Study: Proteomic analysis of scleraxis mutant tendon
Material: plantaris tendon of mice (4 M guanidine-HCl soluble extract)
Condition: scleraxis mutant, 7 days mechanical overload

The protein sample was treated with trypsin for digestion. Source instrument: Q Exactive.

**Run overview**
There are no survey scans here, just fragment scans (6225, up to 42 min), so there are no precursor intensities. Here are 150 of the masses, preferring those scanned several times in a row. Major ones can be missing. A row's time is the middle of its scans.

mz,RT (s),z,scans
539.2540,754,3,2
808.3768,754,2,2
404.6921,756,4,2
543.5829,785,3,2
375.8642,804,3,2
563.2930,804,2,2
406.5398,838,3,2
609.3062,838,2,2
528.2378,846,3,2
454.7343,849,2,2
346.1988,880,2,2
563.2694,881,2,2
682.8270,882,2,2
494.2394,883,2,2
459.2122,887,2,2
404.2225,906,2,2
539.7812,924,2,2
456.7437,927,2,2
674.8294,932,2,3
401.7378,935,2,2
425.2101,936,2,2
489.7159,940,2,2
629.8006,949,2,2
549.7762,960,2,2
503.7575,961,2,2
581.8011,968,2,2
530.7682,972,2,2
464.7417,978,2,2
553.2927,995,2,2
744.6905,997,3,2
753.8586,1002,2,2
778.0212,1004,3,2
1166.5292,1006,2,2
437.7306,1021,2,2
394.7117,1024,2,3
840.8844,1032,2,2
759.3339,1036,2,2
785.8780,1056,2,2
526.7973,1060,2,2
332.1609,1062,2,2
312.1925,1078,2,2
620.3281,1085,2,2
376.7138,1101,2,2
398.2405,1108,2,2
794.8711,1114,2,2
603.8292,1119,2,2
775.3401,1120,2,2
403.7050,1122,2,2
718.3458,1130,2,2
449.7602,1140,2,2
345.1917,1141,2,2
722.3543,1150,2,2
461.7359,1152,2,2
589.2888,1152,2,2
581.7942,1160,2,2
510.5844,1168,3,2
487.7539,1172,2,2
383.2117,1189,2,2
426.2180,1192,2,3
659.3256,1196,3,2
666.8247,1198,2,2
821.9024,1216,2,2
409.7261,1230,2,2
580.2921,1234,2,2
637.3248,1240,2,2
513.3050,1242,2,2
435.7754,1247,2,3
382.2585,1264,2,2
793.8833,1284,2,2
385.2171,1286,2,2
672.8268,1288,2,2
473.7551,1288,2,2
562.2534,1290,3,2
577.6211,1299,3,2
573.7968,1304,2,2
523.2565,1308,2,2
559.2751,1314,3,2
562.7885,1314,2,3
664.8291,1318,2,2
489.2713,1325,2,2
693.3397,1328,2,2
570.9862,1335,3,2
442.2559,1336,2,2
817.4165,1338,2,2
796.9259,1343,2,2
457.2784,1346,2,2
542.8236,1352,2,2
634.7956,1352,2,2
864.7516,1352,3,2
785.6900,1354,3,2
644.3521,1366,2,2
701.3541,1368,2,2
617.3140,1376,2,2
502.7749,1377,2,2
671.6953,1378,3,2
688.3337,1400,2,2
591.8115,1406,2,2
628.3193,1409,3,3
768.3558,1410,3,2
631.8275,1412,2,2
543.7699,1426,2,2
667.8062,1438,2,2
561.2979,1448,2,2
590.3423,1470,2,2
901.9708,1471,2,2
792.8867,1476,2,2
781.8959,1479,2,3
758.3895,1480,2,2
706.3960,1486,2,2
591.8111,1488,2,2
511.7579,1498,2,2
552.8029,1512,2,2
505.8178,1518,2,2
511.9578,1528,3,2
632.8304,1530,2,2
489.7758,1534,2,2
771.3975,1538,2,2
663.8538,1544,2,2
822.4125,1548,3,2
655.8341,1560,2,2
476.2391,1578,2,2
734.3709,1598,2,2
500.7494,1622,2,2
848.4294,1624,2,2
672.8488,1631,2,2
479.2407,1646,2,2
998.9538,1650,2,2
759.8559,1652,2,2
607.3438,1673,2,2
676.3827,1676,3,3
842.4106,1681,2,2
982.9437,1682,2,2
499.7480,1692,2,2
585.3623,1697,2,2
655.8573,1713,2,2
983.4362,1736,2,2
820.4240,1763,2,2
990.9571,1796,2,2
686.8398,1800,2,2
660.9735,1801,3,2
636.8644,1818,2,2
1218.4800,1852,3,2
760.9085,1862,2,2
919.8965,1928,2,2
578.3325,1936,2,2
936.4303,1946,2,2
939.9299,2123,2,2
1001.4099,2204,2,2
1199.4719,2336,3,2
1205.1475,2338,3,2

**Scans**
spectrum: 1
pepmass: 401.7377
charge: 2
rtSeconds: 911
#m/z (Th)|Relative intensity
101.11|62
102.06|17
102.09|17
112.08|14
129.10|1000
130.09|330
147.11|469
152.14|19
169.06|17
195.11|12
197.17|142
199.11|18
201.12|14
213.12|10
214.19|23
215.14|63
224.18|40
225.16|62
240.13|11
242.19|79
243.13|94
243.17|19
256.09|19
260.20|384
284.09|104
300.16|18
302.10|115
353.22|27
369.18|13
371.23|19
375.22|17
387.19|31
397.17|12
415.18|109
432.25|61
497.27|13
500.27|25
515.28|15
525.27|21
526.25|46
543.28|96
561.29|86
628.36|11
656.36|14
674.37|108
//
Best candidate: KLEGDLK
Confidence: uncertain
Other candidates: KLEGDIK (uncertain)
Identified fragments (best match): 147.11 y1 +K | 260.20 y2 +L | 375.22 y3 +D | 432.25 y4 +G | 561.29 y5 +E | 674.37 y6 +L | 242.19 b2 +KL | 371.23 b3 +E | 543.28 b5 +GD | 656.36 b6 +L | 129.10 y1-H2O | 130.09 y1-NH3 | 243.17 y2-NH3 | 224.18 b2-H2O | 225.16 b2-NH3 | 353.22 b3-H2O | 525.27 b5-H2O | 526.25 b5-NH3 | 101.11 a1 | 214.19 a2 | 515.28 a5 | 628.36 a6 | 215.14 int LE-CO | 243.13 int LE | 284.09 int EGD-H2O | 300.16 int LEG | 302.10 int EGD | 415.18 int LEGD | 102.06 E immonium

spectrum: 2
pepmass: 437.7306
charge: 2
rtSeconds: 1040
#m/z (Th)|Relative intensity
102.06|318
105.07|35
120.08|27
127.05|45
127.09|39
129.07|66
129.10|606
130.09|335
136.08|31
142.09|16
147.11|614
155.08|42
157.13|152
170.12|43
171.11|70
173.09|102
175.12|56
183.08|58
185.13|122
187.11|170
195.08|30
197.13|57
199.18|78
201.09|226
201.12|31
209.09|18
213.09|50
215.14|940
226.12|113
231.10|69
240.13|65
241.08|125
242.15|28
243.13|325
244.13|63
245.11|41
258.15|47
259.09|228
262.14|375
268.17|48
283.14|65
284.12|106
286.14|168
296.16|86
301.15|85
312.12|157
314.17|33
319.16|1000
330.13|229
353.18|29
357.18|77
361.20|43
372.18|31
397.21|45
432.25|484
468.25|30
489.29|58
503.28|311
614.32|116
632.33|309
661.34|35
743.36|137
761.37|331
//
Best candidate: IEEALGDK
Confidence: secure
Identified fragments: 147.11 y1 +K | 262.14 y2 +D | 319.16 y3 +G | 432.25 y4 +L | 503.28 y5 +A | 632.33 y6 +E | 761.37 y7 +E | 243.13 b2 +IE | 372.18 b3 +E | 129.10 y1-H2O | 130.09 y1-NH3 | 244.13 y2-H2O | 245.11 y2-NH3 | 301.15 y3-H2O | 614.32 y6-H2O | 743.36 y7-H2O | 215.14 a2 | 157.13 int AL-CO | 171.11 int LG | 173.09 int EA-CO | 183.08 int EA-H2O | 185.13 int AL | 201.09 int EA | 231.10 int EE-CO | 241.08 int EE-H2O | 242.15 int ALG | 259.09 int EE | 286.14 int LGD | 296.16 int EAL-H2O | 312.12 int EEA-H2O | 314.17 int EAL | 330.13 int EEA | 357.18 int ALGD | 102.06 E immonium

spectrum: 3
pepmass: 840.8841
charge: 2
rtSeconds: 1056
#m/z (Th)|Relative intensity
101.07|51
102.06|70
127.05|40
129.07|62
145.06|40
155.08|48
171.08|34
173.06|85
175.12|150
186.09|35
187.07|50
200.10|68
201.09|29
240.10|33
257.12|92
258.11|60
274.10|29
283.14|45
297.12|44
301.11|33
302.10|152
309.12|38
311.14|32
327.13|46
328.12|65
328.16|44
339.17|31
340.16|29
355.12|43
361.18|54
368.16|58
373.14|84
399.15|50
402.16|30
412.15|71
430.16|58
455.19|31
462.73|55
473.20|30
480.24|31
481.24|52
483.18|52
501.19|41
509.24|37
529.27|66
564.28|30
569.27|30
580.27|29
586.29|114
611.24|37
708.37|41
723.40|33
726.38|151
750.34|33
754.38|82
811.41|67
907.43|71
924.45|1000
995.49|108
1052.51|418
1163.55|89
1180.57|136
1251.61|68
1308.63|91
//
Best candidate: DGEAGAQGAP[Oxidation]GPAGPAGER
Confidence: probable
Identified fragments: 175.12 y1 +R | 361.18 y3 +GE | 529.27 y5 +PA | 586.29 y6 +G | 754.38 y8 +PA | 811.41 y9 +G | 924.45 y10 +P[Oxidation] | 462.73 y10²⁺ | 995.49 y11 +A | 1052.51 y12 +G | 1180.57 y13 +Q | 1251.61 y14 +A | 1308.63 y15 +G | 173.06 b2 +DG | 302.10 b3 +E | 373.14 b4 +A | 430.16 b5 +G | 501.19 b6 +A | 569.27 y6-NH3 | 907.43 y10-NH3 | 1163.55 y13-NH3 | 355.12 b4-H2O | 412.15 b5-H2O | 483.18 b6-H2O | 611.24 b7-H2O | 145.06 a2 | 274.10 a3 | 402.16 a5 | 473.20 a6 | 129.07 int AG | 155.08 int GP | 171.08 int P[Oxidation]G | 186.09 int QG | 187.07 int GE | 200.10 int AQ | 201.09 int EA | 240.10 int GEA-H2O | 257.12 int GAQ | 258.11 int GEA | 283.14 int GPAG | 328.16 int AGAQ | 339.17 int AP[Oxidation]GP | 101.07 Q immonium | 102.06 E immonium

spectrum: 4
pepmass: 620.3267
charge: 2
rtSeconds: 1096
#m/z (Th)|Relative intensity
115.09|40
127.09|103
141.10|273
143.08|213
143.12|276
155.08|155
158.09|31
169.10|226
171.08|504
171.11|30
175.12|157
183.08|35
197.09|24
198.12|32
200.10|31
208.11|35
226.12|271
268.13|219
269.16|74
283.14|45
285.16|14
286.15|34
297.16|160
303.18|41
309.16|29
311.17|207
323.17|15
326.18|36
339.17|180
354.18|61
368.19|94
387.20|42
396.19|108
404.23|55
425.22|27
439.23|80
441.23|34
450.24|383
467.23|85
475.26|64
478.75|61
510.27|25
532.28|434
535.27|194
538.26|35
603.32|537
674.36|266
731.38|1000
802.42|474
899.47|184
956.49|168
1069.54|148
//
Best candidate: GIP[Oxidation]GPAGAAGATGAR
Confidence: probable
Identified fragments: 175.12 y1 +R | 303.18 y3 +GA | 404.23 y4 +T | 475.26 y5 +A | 532.28 y6 +G | 603.32 y7 +A | 674.36 y8 +A | 731.38 y9 +G | 802.42 y10 +A | 899.47 y11 +P | 450.24 y11²⁺ | 956.49 y12 +G | 478.75 y12²⁺ | 1069.54 y13 +P[Oxidation] | 535.27 y13²⁺ | 171.11 b2 +GI | 158.09 y1-NH3 | 286.15 y3-NH3 | 387.20 y4-NH3 | 441.23 y11-H2O²⁺ | 323.17 b4-H2O | 143.12 a2 | 115.09 int AA-CO | 127.09 int GP-CO | 141.10 int PA-CO | 143.08 int AA | 155.08 int GP | 169.10 int PA | 171.08 int P[Oxidation]G | 200.10 int AGA | 226.12 int GPA | 268.13 int P[Oxidation]GP | 283.14 int GPAG | 297.16 int PAGA | 339.17 int P[Oxidation]GPA | 368.19 int PAGAA | 396.19 int P[Oxidation]GPAG | 425.22 int PAGAAG | 467.23 int P[Oxidation]GPAGA

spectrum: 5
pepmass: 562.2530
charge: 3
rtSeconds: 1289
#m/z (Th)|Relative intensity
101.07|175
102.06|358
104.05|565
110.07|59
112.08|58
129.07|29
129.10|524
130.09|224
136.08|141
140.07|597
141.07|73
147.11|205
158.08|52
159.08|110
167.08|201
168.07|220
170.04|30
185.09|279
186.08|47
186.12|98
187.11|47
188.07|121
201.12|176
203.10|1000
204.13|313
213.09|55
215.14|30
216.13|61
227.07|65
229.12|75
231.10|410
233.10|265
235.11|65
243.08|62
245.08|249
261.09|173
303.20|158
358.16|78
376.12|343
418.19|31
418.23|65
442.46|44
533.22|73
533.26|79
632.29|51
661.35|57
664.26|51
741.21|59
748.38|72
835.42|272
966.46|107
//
Best candidate: TEMEDLMSSKDDVGK
Confidence: secure
Identified fragments: 147.11 y1 +K | 204.13 y2 +G | 303.20 y3 +V | 418.23 y4 +D | 533.26 y5 +D | 661.35 y6 +K | 748.38 y7 +S | 835.42 y8 +S | 966.46 y9 +M | 231.10 b2 +TE | 129.10 y1-H2O | 130.09 y1-NH3 | 186.12 y2-H2O | 187.11 y2-NH3 | 213.09 b2-H2O | 203.10 a2 | 201.12 int DL-CO | 216.13 int SK | 227.07 int ED-H2O | 229.12 int DL | 233.10 int EM-CO | 243.08 int EM-H2O | 245.08 int ED | 261.09 int EM | 358.16 int EDL | 376.12 int MED | 418.19 int SSKD | 102.06 E immonium | 104.05 M immonium

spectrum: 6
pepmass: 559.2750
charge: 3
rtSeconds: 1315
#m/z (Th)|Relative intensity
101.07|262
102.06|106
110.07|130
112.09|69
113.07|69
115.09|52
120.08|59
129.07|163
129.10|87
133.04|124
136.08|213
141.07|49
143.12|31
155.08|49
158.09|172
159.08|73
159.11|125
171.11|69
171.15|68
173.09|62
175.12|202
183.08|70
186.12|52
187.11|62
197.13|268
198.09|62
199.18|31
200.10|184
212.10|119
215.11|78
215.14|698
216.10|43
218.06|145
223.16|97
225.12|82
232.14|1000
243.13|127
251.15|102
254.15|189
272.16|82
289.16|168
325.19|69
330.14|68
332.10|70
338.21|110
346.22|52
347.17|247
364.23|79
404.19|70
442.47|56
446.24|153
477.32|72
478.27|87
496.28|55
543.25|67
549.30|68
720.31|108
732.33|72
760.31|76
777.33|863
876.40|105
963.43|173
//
Best candidate: EILGTAQSVGC[Carbamidomethyl]NVDGR
Confidence: secure
Identified fragments: 175.12 y1 +R | 232.14 y2 +G | 347.17 y3 +D | 446.24 y4 +V | 720.31 y6 +C[Carbamidomethyl]N | 777.33 y7 +G | 876.40 y8 +V | 963.43 y9 +S | 243.13 b2 +EI | 158.09 y1-NH3 | 215.11 y2-NH3 | 330.14 y3-NH3 | 543.25 y5-NH3 | 760.31 y7-NH3 | 225.12 b2-H2O | 338.21 b3-H2O | 496.28 b5-H2O | 102.06 a1 | 215.14 a2 | 141.07 int GT-H2O | 143.12 int LG-CO | 155.08 int TA-H2O | 159.08 int GT | 159.11 int SV-CO | 171.11 int LG | 173.09 int TA | 187.11 int SV | 198.09 int QS-H2O | 200.10 int AQ | 216.10 int QS | 218.06 int GC[Carbamidomethyl] | 254.15 int LGT-H2O | 272.16 int LGT | 332.10 int GC[Carbamidomethyl]N | 101.07 Q immonium | 112.09 R-NH3 immonium | 133.04 C(cam) immonium

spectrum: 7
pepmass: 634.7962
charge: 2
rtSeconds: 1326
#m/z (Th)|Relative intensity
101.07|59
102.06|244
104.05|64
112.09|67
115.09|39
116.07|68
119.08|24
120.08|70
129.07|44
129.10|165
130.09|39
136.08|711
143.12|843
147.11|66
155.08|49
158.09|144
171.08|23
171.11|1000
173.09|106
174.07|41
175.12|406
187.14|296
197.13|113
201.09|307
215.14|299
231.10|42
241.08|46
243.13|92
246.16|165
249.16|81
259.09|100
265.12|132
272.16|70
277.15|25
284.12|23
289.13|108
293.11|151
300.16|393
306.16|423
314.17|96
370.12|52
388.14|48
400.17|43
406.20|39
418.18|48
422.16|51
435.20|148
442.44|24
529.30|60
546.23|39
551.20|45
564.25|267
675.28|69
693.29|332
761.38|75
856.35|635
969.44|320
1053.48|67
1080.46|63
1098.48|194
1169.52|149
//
Best candidate: VAELYEEEMR
Confidence: secure
Identified fragments: 175.12 y1 +R | 306.16 y2 +M | 435.20 y3 +E | 564.25 y4 +E | 693.29 y5 +E | 856.35 y6 +Y | 969.44 y7 +L | 1098.48 y8 +E | 1169.52 y9 +A | 171.11 b2 +VA | 300.16 b3 +E | 158.09 y1-NH3 | 289.13 y2-NH3 | 418.18 y3-NH3 | 546.23 y4-H2O | 675.28 y5-H2O | 1080.46 y8-H2O | 143.12 a2 | 272.16 a3 | 173.09 int AE-CO | 201.09 int AE | 215.14 int EL-CO | 231.10 int EE-CO | 241.08 int EE-H2O | 243.13 int EL | 249.16 int LY-CO | 259.09 int EE | 265.12 int YE-CO | 277.15 int LY | 293.11 int YE | 314.17 int AEL | 370.12 int EEE-H2O | 388.14 int EEE | 406.20 int ELY | 422.16 int YEE | 551.20 int YEEE | 102.06 E immonium | 104.05 M immonium | 112.09 R-NH3 immonium | 136.08 Y immonium

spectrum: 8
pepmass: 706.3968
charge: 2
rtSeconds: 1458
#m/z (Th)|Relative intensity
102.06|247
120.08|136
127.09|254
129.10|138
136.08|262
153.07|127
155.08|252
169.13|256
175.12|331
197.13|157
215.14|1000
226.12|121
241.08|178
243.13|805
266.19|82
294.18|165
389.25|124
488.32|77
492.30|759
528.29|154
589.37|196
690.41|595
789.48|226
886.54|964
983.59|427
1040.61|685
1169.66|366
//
Best candidate: LEEGPPVTTVLTR
Confidence: secure
Identified fragments: 175.12 y1 +R | 389.25 y3 +LT | 488.32 y4 +V | 589.37 y5 +T | 690.41 y6 +T | 789.48 y7 +V | 886.54 y8 +P | 983.59 y9 +P | 492.30 y9²⁺ | 1040.61 y10 +G | 1169.66 y11 +E | 243.13 b2 +LE | 215.14 a2 | 127.09 int GP-CO | 155.08 int GP | 169.13 int PV-CO | 197.13 int PV | 294.18 int PPV | 102.06 E immonium

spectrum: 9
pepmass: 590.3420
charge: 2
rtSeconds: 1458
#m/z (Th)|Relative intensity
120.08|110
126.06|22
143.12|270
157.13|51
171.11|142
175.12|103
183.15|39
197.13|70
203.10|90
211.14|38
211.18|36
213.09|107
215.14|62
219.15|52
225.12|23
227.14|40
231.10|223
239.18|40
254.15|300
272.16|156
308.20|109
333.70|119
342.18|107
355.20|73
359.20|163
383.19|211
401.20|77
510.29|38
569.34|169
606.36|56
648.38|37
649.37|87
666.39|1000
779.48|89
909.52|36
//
Best candidate: GLTEIPPIPSR
Confidence: secure
Identified fragments: 175.12 y1 +R | 359.20 y3 +PS | 569.34 y5 +PI | 666.39 y6 +P | 333.70 y6²⁺ | 779.48 y7 +I | 171.11 b2 +GL | 272.16 b3 +T | 401.20 b4 +E | 342.18 y3-NH3 | 648.38 y6-H2O | 649.37 y6-NH3 | 254.15 b3-H2O | 383.19 b4-H2O | 143.12 a2 | 183.15 int IP-CO | 197.13 int LT-H2O | 203.10 int TE-CO | 211.14 int IP | 213.09 int TE-H2O | 215.14 int LT | 231.10 int TE | 308.20 int IPP

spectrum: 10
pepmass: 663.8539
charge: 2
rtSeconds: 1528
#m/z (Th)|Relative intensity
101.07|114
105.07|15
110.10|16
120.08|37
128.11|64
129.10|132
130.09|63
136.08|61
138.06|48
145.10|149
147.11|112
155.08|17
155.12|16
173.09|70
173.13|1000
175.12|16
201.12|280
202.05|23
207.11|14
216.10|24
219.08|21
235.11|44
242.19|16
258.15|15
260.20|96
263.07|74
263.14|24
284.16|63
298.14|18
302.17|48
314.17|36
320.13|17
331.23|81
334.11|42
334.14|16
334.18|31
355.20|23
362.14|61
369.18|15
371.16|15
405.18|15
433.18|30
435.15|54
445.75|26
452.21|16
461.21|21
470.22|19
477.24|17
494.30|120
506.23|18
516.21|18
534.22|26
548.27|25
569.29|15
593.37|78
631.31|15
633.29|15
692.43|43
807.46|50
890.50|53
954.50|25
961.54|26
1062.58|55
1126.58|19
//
Best candidate: TVTAM[Oxidation]DVVYALK
Confidence: secure
Identified fragments: 147.11 y1 +K | 260.20 y2 +L | 331.23 y3 +A | 494.30 y4 +Y | 593.37 y5 +V | 692.43 y6 +V | 807.46 y7 +D | 954.50 y8 +M[Oxidation] | 1126.58 y10 +TA | 201.12 b2 +TV | 302.17 b3 +T | 129.10 y1-H2O | 130.09 y1-NH3 | 242.19 y2-H2O | 890.50 y8-CH4SO | 961.54 y9-CH4SO | 1062.58 y10-CH4SO | 284.16 b3-H2O | 355.20 b4-H2O | 173.13 a2 | 145.10 int TA-CO | 155.08 int TA-H2O | 173.09 int TA | 207.11 int YA-CO | 219.08 int AM[Oxidation] | 235.11 int YA | 263.07 int M[Oxidation]D | 263.14 int VY | 314.17 int DVV | 320.13 int TAM[Oxidation] | 334.11 int AM[Oxidation]D | 334.18 int VYA | 362.14 int M[Oxidation]DV | 433.18 int AM[Oxidation]DV | 435.15 int TAM[Oxidation]D | 461.21 int M[Oxidation]DVV | 477.24 int DVVY | 136.08 Y immonium

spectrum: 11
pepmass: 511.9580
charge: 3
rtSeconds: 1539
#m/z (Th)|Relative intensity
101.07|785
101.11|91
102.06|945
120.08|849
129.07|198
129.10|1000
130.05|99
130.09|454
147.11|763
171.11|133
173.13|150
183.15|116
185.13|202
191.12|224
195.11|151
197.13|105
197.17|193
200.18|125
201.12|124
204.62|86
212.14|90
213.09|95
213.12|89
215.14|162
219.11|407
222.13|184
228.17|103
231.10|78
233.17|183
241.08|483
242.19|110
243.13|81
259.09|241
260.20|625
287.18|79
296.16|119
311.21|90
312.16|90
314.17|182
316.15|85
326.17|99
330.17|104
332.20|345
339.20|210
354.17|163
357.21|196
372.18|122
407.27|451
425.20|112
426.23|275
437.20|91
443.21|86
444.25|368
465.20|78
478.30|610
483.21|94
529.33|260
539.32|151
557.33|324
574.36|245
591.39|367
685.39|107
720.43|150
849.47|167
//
Best candidate: KVESLQEEIAFLK
Confidence: secure
Identified fragments: 147.11 y1 +K | 260.20 y2 +L | 407.27 y3 +F | 478.30 y4 +A | 591.39 y5 +I | 720.43 y6 +E | 849.47 y7 +E | 228.17 b2 +KV | 357.21 b3 +E | 444.25 b4 +S | 557.33 b5 +L | 685.39 b6 +Q | 129.10 y1-H2O | 130.09 y1-NH3 | 242.19 y2-H2O | 574.36 y5-NH3 | 339.20 b3-H2O | 426.23 b4-H2O | 539.32 b5-H2O | 101.11 a1 | 200.18 a2 | 529.33 a5 | 173.13 int SL-CO | 185.13 int IA | 191.12 int AF-CO | 201.12 int SL | 215.14 int EI-CO | 219.11 int AF | 231.10 int EE-CO | 241.08 int EE-H2O | 243.13 int EI | 259.09 int EE | 296.16 int EIA-H2O | 312.16 int ESL-H2O | 314.17 int EIA | 316.15 int VES | 330.17 int ESL | 332.20 int IAF | 354.17 int EEI-H2O | 372.18 int EEI | 443.21 int EEIA | 101.07 Q immonium | 102.06 E immonium | 120.08 F immonium

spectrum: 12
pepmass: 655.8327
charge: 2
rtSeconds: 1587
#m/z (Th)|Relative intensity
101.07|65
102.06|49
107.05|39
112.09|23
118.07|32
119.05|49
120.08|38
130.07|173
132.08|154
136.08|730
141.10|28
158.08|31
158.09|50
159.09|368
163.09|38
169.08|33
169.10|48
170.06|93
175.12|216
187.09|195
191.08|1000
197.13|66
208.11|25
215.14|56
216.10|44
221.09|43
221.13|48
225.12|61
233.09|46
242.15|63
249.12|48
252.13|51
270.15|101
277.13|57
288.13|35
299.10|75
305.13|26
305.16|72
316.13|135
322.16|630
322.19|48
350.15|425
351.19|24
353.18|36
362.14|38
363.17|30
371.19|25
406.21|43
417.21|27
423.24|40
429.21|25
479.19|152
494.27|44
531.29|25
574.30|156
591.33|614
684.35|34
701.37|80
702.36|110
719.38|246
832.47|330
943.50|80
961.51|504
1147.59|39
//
Best candidate: YWEIQPATFR
Confidence: secure
Identified fragments: 175.12 y1 +R | 322.19 y2 +F | 423.24 y3 +T | 494.27 y4 +A | 591.33 y5 +P | 719.38 y6 +Q | 832.47 y7 +I | 961.51 y8 +E | 1147.59 y9 +W | 574.30 y9²⁺ | 350.15 b2 +YW | 479.19 b3 +E | 158.09 y1-NH3 | 305.16 y2-NH3 | 406.21 y3-NH3 | 701.37 y6-H2O | 702.36 y6-NH3 | 351.19 y6-H2O²⁺ | 943.50 y8-H2O | 322.16 a2 | 141.10 int PA-CO | 169.10 int PA | 221.13 int TF-CO | 242.15 int IQ | 249.12 int TF | 252.13 int PAT-H2O | 270.15 int PAT | 288.13 int WE-CO | 316.13 int WE | 353.18 int EIQ-H2O | 371.19 int EIQ | 417.21 int PATF | 429.21 int WEI | 101.07 Q immonium | 102.06 E immonium | 112.09 R-NH3 immonium | 120.08 F immonium | 136.08 Y immonium | 159.09 W immonium

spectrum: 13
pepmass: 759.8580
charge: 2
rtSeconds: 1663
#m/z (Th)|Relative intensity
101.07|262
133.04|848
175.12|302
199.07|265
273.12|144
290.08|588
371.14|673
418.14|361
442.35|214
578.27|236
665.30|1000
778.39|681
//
Best candidate: [Gln->pyro-Glu]-QVC[Carbamidomethyl]EQLISGQMSR
Confidence: probable
Identified fragments: 175.12 y1 +R | 578.27 y5 | 665.30 y6 +S | 778.39 y7 +I | 371.14 b3 +[Gln->pyro-Glu]-QVC[Carbamidomethyl] | 273.12 int SGQ | 290.08 int C[Carbamidomethyl]E | 418.14 int C[Carbamidomethyl]EQ | 101.07 Q immonium | 133.04 C(cam) immonium

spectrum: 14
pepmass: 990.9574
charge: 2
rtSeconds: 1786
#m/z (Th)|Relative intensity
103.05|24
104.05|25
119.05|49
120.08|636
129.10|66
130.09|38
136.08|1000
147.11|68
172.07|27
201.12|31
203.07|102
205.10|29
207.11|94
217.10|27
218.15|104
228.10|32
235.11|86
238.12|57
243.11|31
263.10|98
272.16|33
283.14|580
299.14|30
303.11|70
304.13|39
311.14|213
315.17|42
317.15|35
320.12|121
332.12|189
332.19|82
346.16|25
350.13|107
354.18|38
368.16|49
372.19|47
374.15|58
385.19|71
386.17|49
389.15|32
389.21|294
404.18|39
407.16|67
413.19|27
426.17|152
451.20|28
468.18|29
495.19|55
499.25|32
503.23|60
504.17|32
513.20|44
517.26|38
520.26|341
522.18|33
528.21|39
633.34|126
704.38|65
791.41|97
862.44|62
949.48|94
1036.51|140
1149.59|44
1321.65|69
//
Best candidate: YFDSFGDLSSASAIMGNAK
Confidence: secure
Identified fragments: 147.11 y1 +K | 218.15 y2 +A | 332.19 y3 +N | 389.21 y4 +G | 520.26 y5 +M | 633.34 y6 +I | 704.38 y7 +A | 791.41 y8 +S | 862.44 y9 +A | 949.48 y10 +S | 1036.51 y11 +S | 1149.59 y12 +L | 1321.65 y14 +GD | 311.14 b2 +YF | 426.17 b3 +D | 513.20 b4 +S | 129.10 y1-H2O | 130.09 y1-NH3 | 201.12 y2-NH3 | 315.17 y3-NH3 | 372.19 y4-NH3 | 503.23 y5-NH3 | 495.19 b4-H2O | 283.14 a2 | 172.07 int GN | 203.07 int DS | 205.10 int FG | 207.11 int SF-CO | 217.10 int SF-H2O | 235.11 int SF | 243.11 int GNA | 263.10 int FD | 272.16 int SAI | 303.11 int MGN | 317.15 int SASA | 320.12 int FGD | 332.12 int FDS-H2O | 350.13 int FDS | 374.15 int MGNA | 407.16 int DSFG | 104.05 M immonium | 120.08 F immonium | 136.08 Y immonium

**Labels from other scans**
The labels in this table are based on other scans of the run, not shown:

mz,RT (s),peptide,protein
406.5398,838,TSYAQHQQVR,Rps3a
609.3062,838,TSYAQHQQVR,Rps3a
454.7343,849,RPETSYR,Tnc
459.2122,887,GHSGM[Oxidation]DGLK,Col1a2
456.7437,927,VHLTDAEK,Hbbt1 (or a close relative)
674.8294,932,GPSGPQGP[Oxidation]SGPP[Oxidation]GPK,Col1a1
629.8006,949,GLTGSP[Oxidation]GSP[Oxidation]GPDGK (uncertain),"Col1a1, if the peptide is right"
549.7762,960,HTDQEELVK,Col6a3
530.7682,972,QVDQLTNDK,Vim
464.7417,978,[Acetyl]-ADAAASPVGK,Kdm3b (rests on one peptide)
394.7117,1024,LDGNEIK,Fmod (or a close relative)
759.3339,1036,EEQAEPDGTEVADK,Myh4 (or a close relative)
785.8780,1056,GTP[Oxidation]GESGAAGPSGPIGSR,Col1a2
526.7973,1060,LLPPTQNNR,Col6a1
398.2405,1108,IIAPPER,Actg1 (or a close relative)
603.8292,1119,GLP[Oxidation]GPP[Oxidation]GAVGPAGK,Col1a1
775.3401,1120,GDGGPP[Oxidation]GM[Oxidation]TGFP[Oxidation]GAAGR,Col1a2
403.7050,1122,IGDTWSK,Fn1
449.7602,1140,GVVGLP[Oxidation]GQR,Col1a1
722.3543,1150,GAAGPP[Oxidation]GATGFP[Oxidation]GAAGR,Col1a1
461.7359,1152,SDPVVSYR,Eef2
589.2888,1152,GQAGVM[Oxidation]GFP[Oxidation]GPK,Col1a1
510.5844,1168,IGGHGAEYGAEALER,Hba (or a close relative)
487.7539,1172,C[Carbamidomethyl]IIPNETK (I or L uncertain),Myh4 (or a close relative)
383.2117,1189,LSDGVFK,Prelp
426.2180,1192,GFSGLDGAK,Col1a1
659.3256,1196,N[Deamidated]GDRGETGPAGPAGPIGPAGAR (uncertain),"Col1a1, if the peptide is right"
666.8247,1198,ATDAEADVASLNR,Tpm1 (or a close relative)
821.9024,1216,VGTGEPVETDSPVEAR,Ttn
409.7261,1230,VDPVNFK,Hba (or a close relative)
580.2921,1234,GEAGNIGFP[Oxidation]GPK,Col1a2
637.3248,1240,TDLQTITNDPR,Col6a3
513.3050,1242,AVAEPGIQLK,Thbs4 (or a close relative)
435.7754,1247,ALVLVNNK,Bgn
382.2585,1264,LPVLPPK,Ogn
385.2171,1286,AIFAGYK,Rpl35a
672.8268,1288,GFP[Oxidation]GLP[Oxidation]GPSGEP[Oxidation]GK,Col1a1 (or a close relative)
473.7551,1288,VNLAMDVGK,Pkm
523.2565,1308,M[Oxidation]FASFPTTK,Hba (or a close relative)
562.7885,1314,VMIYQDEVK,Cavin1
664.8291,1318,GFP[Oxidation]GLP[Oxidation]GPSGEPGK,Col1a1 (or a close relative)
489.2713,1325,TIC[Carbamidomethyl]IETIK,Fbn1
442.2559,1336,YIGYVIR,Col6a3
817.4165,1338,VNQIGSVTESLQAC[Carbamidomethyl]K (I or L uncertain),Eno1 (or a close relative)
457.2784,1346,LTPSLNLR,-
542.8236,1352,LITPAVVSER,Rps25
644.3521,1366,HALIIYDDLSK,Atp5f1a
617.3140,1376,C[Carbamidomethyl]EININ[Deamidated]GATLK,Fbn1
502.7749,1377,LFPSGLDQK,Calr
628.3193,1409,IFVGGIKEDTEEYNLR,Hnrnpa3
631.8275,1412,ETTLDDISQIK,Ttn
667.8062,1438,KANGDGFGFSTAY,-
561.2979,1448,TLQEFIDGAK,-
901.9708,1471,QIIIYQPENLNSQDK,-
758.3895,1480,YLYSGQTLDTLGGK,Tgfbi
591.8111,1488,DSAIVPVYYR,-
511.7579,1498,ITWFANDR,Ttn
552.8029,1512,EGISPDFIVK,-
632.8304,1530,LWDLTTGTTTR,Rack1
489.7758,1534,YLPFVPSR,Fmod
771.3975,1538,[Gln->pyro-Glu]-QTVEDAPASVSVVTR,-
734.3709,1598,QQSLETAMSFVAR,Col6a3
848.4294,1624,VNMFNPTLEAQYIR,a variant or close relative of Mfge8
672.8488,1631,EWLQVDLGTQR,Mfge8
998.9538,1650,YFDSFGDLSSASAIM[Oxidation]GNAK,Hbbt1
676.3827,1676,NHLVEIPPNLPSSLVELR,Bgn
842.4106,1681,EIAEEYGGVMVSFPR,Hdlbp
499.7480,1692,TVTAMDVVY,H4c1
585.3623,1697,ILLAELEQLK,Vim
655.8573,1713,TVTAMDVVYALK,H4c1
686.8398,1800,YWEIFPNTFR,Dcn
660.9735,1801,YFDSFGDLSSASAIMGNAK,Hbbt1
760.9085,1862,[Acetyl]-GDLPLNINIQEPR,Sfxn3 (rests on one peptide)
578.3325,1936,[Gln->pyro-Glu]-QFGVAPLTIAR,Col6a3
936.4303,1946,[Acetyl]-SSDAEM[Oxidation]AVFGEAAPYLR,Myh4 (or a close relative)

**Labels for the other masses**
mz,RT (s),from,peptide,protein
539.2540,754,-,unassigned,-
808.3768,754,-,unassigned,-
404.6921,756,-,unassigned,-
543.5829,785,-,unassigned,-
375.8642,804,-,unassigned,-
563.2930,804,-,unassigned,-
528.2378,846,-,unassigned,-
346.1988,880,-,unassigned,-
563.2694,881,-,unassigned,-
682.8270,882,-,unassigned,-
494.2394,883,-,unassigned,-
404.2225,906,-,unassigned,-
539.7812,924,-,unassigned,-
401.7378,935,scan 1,KLEGDLK (I or L uncertain),Myh4 (or a close relative)
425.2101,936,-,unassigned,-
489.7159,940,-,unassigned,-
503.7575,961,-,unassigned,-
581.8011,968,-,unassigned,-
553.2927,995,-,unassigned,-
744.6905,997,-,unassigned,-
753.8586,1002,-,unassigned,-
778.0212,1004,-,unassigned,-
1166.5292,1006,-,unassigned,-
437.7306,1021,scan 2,IEEALGDK,Eno3
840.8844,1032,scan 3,DGEAGAQGAP[Oxidation]GPAGPAGER,Col1a1
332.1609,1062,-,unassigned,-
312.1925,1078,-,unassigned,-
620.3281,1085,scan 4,GIP[Oxidation]GPAGAAGATGAR,Col1a2
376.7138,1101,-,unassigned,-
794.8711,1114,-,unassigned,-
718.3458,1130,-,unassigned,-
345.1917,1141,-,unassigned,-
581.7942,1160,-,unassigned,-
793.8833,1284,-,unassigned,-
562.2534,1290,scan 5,TEMEDLMSSKDDVGK,Myh9
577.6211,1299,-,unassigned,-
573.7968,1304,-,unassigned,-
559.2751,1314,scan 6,EILGTAQSVGC[Carbamidomethyl]NVDGR,Rpl12
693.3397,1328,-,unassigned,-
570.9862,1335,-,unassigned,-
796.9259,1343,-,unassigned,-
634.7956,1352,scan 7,VAELYEEEMR,Des
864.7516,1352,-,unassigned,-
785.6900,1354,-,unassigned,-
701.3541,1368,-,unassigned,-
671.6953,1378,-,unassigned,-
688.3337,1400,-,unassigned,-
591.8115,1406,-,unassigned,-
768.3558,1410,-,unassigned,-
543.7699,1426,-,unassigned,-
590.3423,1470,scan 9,GLTEIPPIPSR,Kera
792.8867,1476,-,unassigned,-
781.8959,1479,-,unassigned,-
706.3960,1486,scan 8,LEEGPPVTTVLTR,Pdha1
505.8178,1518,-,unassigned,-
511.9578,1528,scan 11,KVESLQEEIAFLK,Vim
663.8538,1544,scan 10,TVTAM[Oxidation]DVVYALK,H4c1
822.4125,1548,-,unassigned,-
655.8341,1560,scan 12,YWEIQPATFR,Aspn
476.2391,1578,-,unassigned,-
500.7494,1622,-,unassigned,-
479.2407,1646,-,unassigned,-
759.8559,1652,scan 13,[Gln->pyro-Glu]-QVC[Carbamidomethyl]EQLISGQMSR,Col12a1
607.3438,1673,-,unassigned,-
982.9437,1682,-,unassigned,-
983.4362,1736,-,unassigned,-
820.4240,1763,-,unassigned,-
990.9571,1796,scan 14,YFDSFGDLSSASAIMGNAK,Hbbt1
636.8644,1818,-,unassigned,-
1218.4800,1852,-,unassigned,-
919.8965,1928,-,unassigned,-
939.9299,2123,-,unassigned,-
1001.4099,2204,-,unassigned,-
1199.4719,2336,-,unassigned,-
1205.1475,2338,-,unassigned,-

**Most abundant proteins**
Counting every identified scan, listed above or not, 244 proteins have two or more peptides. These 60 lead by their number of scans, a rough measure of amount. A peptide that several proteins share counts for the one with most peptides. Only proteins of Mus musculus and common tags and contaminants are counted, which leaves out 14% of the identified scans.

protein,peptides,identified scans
"Myosin-4 (Myh4, Q5SX39)",142,217
"Titin (Ttn, A2ASS6)",130,132
"Collagen alpha-3(VI) chain (Col6a3, E9PWQ3)",82,107
"Fibronectin (Fn1, P11276)",66,91
"Collagen alpha-1(XII) chain (Col12a1, Q60847)",67,81
"Albumin (ALB, P02769, Bos taurus), a common contaminant",49,75
"Vimentin (Vim, P20152)",45,66
"Collagen alpha-2(I) chain (Col1a2, Q01149)",39,66
"Collagen alpha-1(I) chain (Col1a1, P11087)",32,62
"Prelamin-A/C (Lmna, P48678)",39,53
"Fibrillin-1 (Fbn1, Q61554)",50,51
"Tenascin (Tnc, Q80YX1)",47,49
"Actin, cytoplasmic 2 (Actg1, P63260) (or a close relative)",24,47
"Myosin-1 (Myh1, Q5SX40)",34,44
"Myosin-9 (Myh9, Q8VDD5)",37,42
"Biglycan (Bgn, P28653)",21,32
"Albumin (Alb, P07724)",27,31
"Pyruvate kinase PKM (Pkm, P52480)",25,30
"Myocilin (Myoc, O70624)",23,30
"Periostin (Postn, Q62009)",23,28
"Collagen alpha-2(VI) chain (Col6a2, Q02788)",22,28
"Fibrinogen beta chain (Fgb, Q8K0E8)",21,27
"Beta-globin (Hbbt1, A8DUK2)",12,27
"Fibromodulin (Fmod, P50608)",13,25
"Decorin (Dcn, P28654)",14,24
"Keratin, type I cytoskeletal 10 (KRT10, P13645, Homo sapiens), a common contaminant",19,22
"Collagen alpha-1(VI) chain (Col6a1, Q04857)",16,22
"Tenascin XB (Tnxb, A0A5F8MPH8)",21,21
"Myosin-binding protein C, fast-type (Mybpc2, Q5XKE0)",20,21
"Myosin-binding protein C, slow-type (Mybpc1, A0A571BEN1)",20,21
"Asporin (Aspn, Q99MQ4)",16,20
"Thrombospondin-4 (Thbs4, Q9Z1T2)",16,20
"Histone H4 (H4c1, P62806)",9,20
"Alpha-enolase (Eno1, P17182)",15,19
"Desmin (Des, P31001)",18,18
"Endoplasmic reticulum chaperone BiP (Hspa5, P20029)",16,18
"Keratin, type II cytoskeletal 1 (KRT1, P04264, Homo sapiens), a common contaminant",16,18
"Annexin A2 (Anxa2, P07356)",15,18
"Prolargin (Prelp, Q9JK53)",15,18
"Creatine kinase M-type (Ckm, P07310)",14,18
"Myosin light chain 1/3, skeletal muscle isoform (Myl1, P05977)",14,18
"Actin, alpha skeletal muscle (Acta1, P68134)",11,18
"Trypsin (P00761, Sus scrofa), a common contaminant",10,18
"Sarcoplasmic/endoplasmic reticulum calcium ATPase 1 (Atp2a1, Q8R429)",17,17
"ATP synthase F(1) complex subunit alpha, mitochondrial (Atp5f1a, Q03265)",14,17
"Fructose-bisphosphate aldolase A (Aldoa, P05064)",13,16
"Fibrinogen gamma chain (Fgg, Q8VCM7)",13,16
"Histone H2B type 1-C/E/G (H2bc4, Q6ZWY9) (or a close relative)",8,16
"Plectin (Plec, Q9QXS1)",14,15
"Keratin, type I cytoskeletal 9 (KRT9, P35527, Homo sapiens), a common contaminant",13,15
"Glyceraldehyde-3-phosphate dehydrogenase (Gapdh, P16858)",12,14
"Hemoglobin subunit alpha (Hba, P01942)",8,14
"Nebulin (Neb, A0A571BF58)",13,13
"Fibrinogen alpha chain (Fga, E9PV24)",11,13
"Moesin (Msn, P26041)",12,12
"Pigment epithelium-derived factor (Serpinf1, P97298)",12,12
"Basement membrane-specific heparan sulfate proteoglycan core protein (Hspg2, Q05793)",12,12
"Endoplasmin (Hsp90b1, P08113)",11,12
"Cartilage oligomeric matrix protein (Comp, Q9R0G6)",10,12
"Transforming growth factor-beta-induced protein ig-h3 (Tgfbi, P82198)",9,12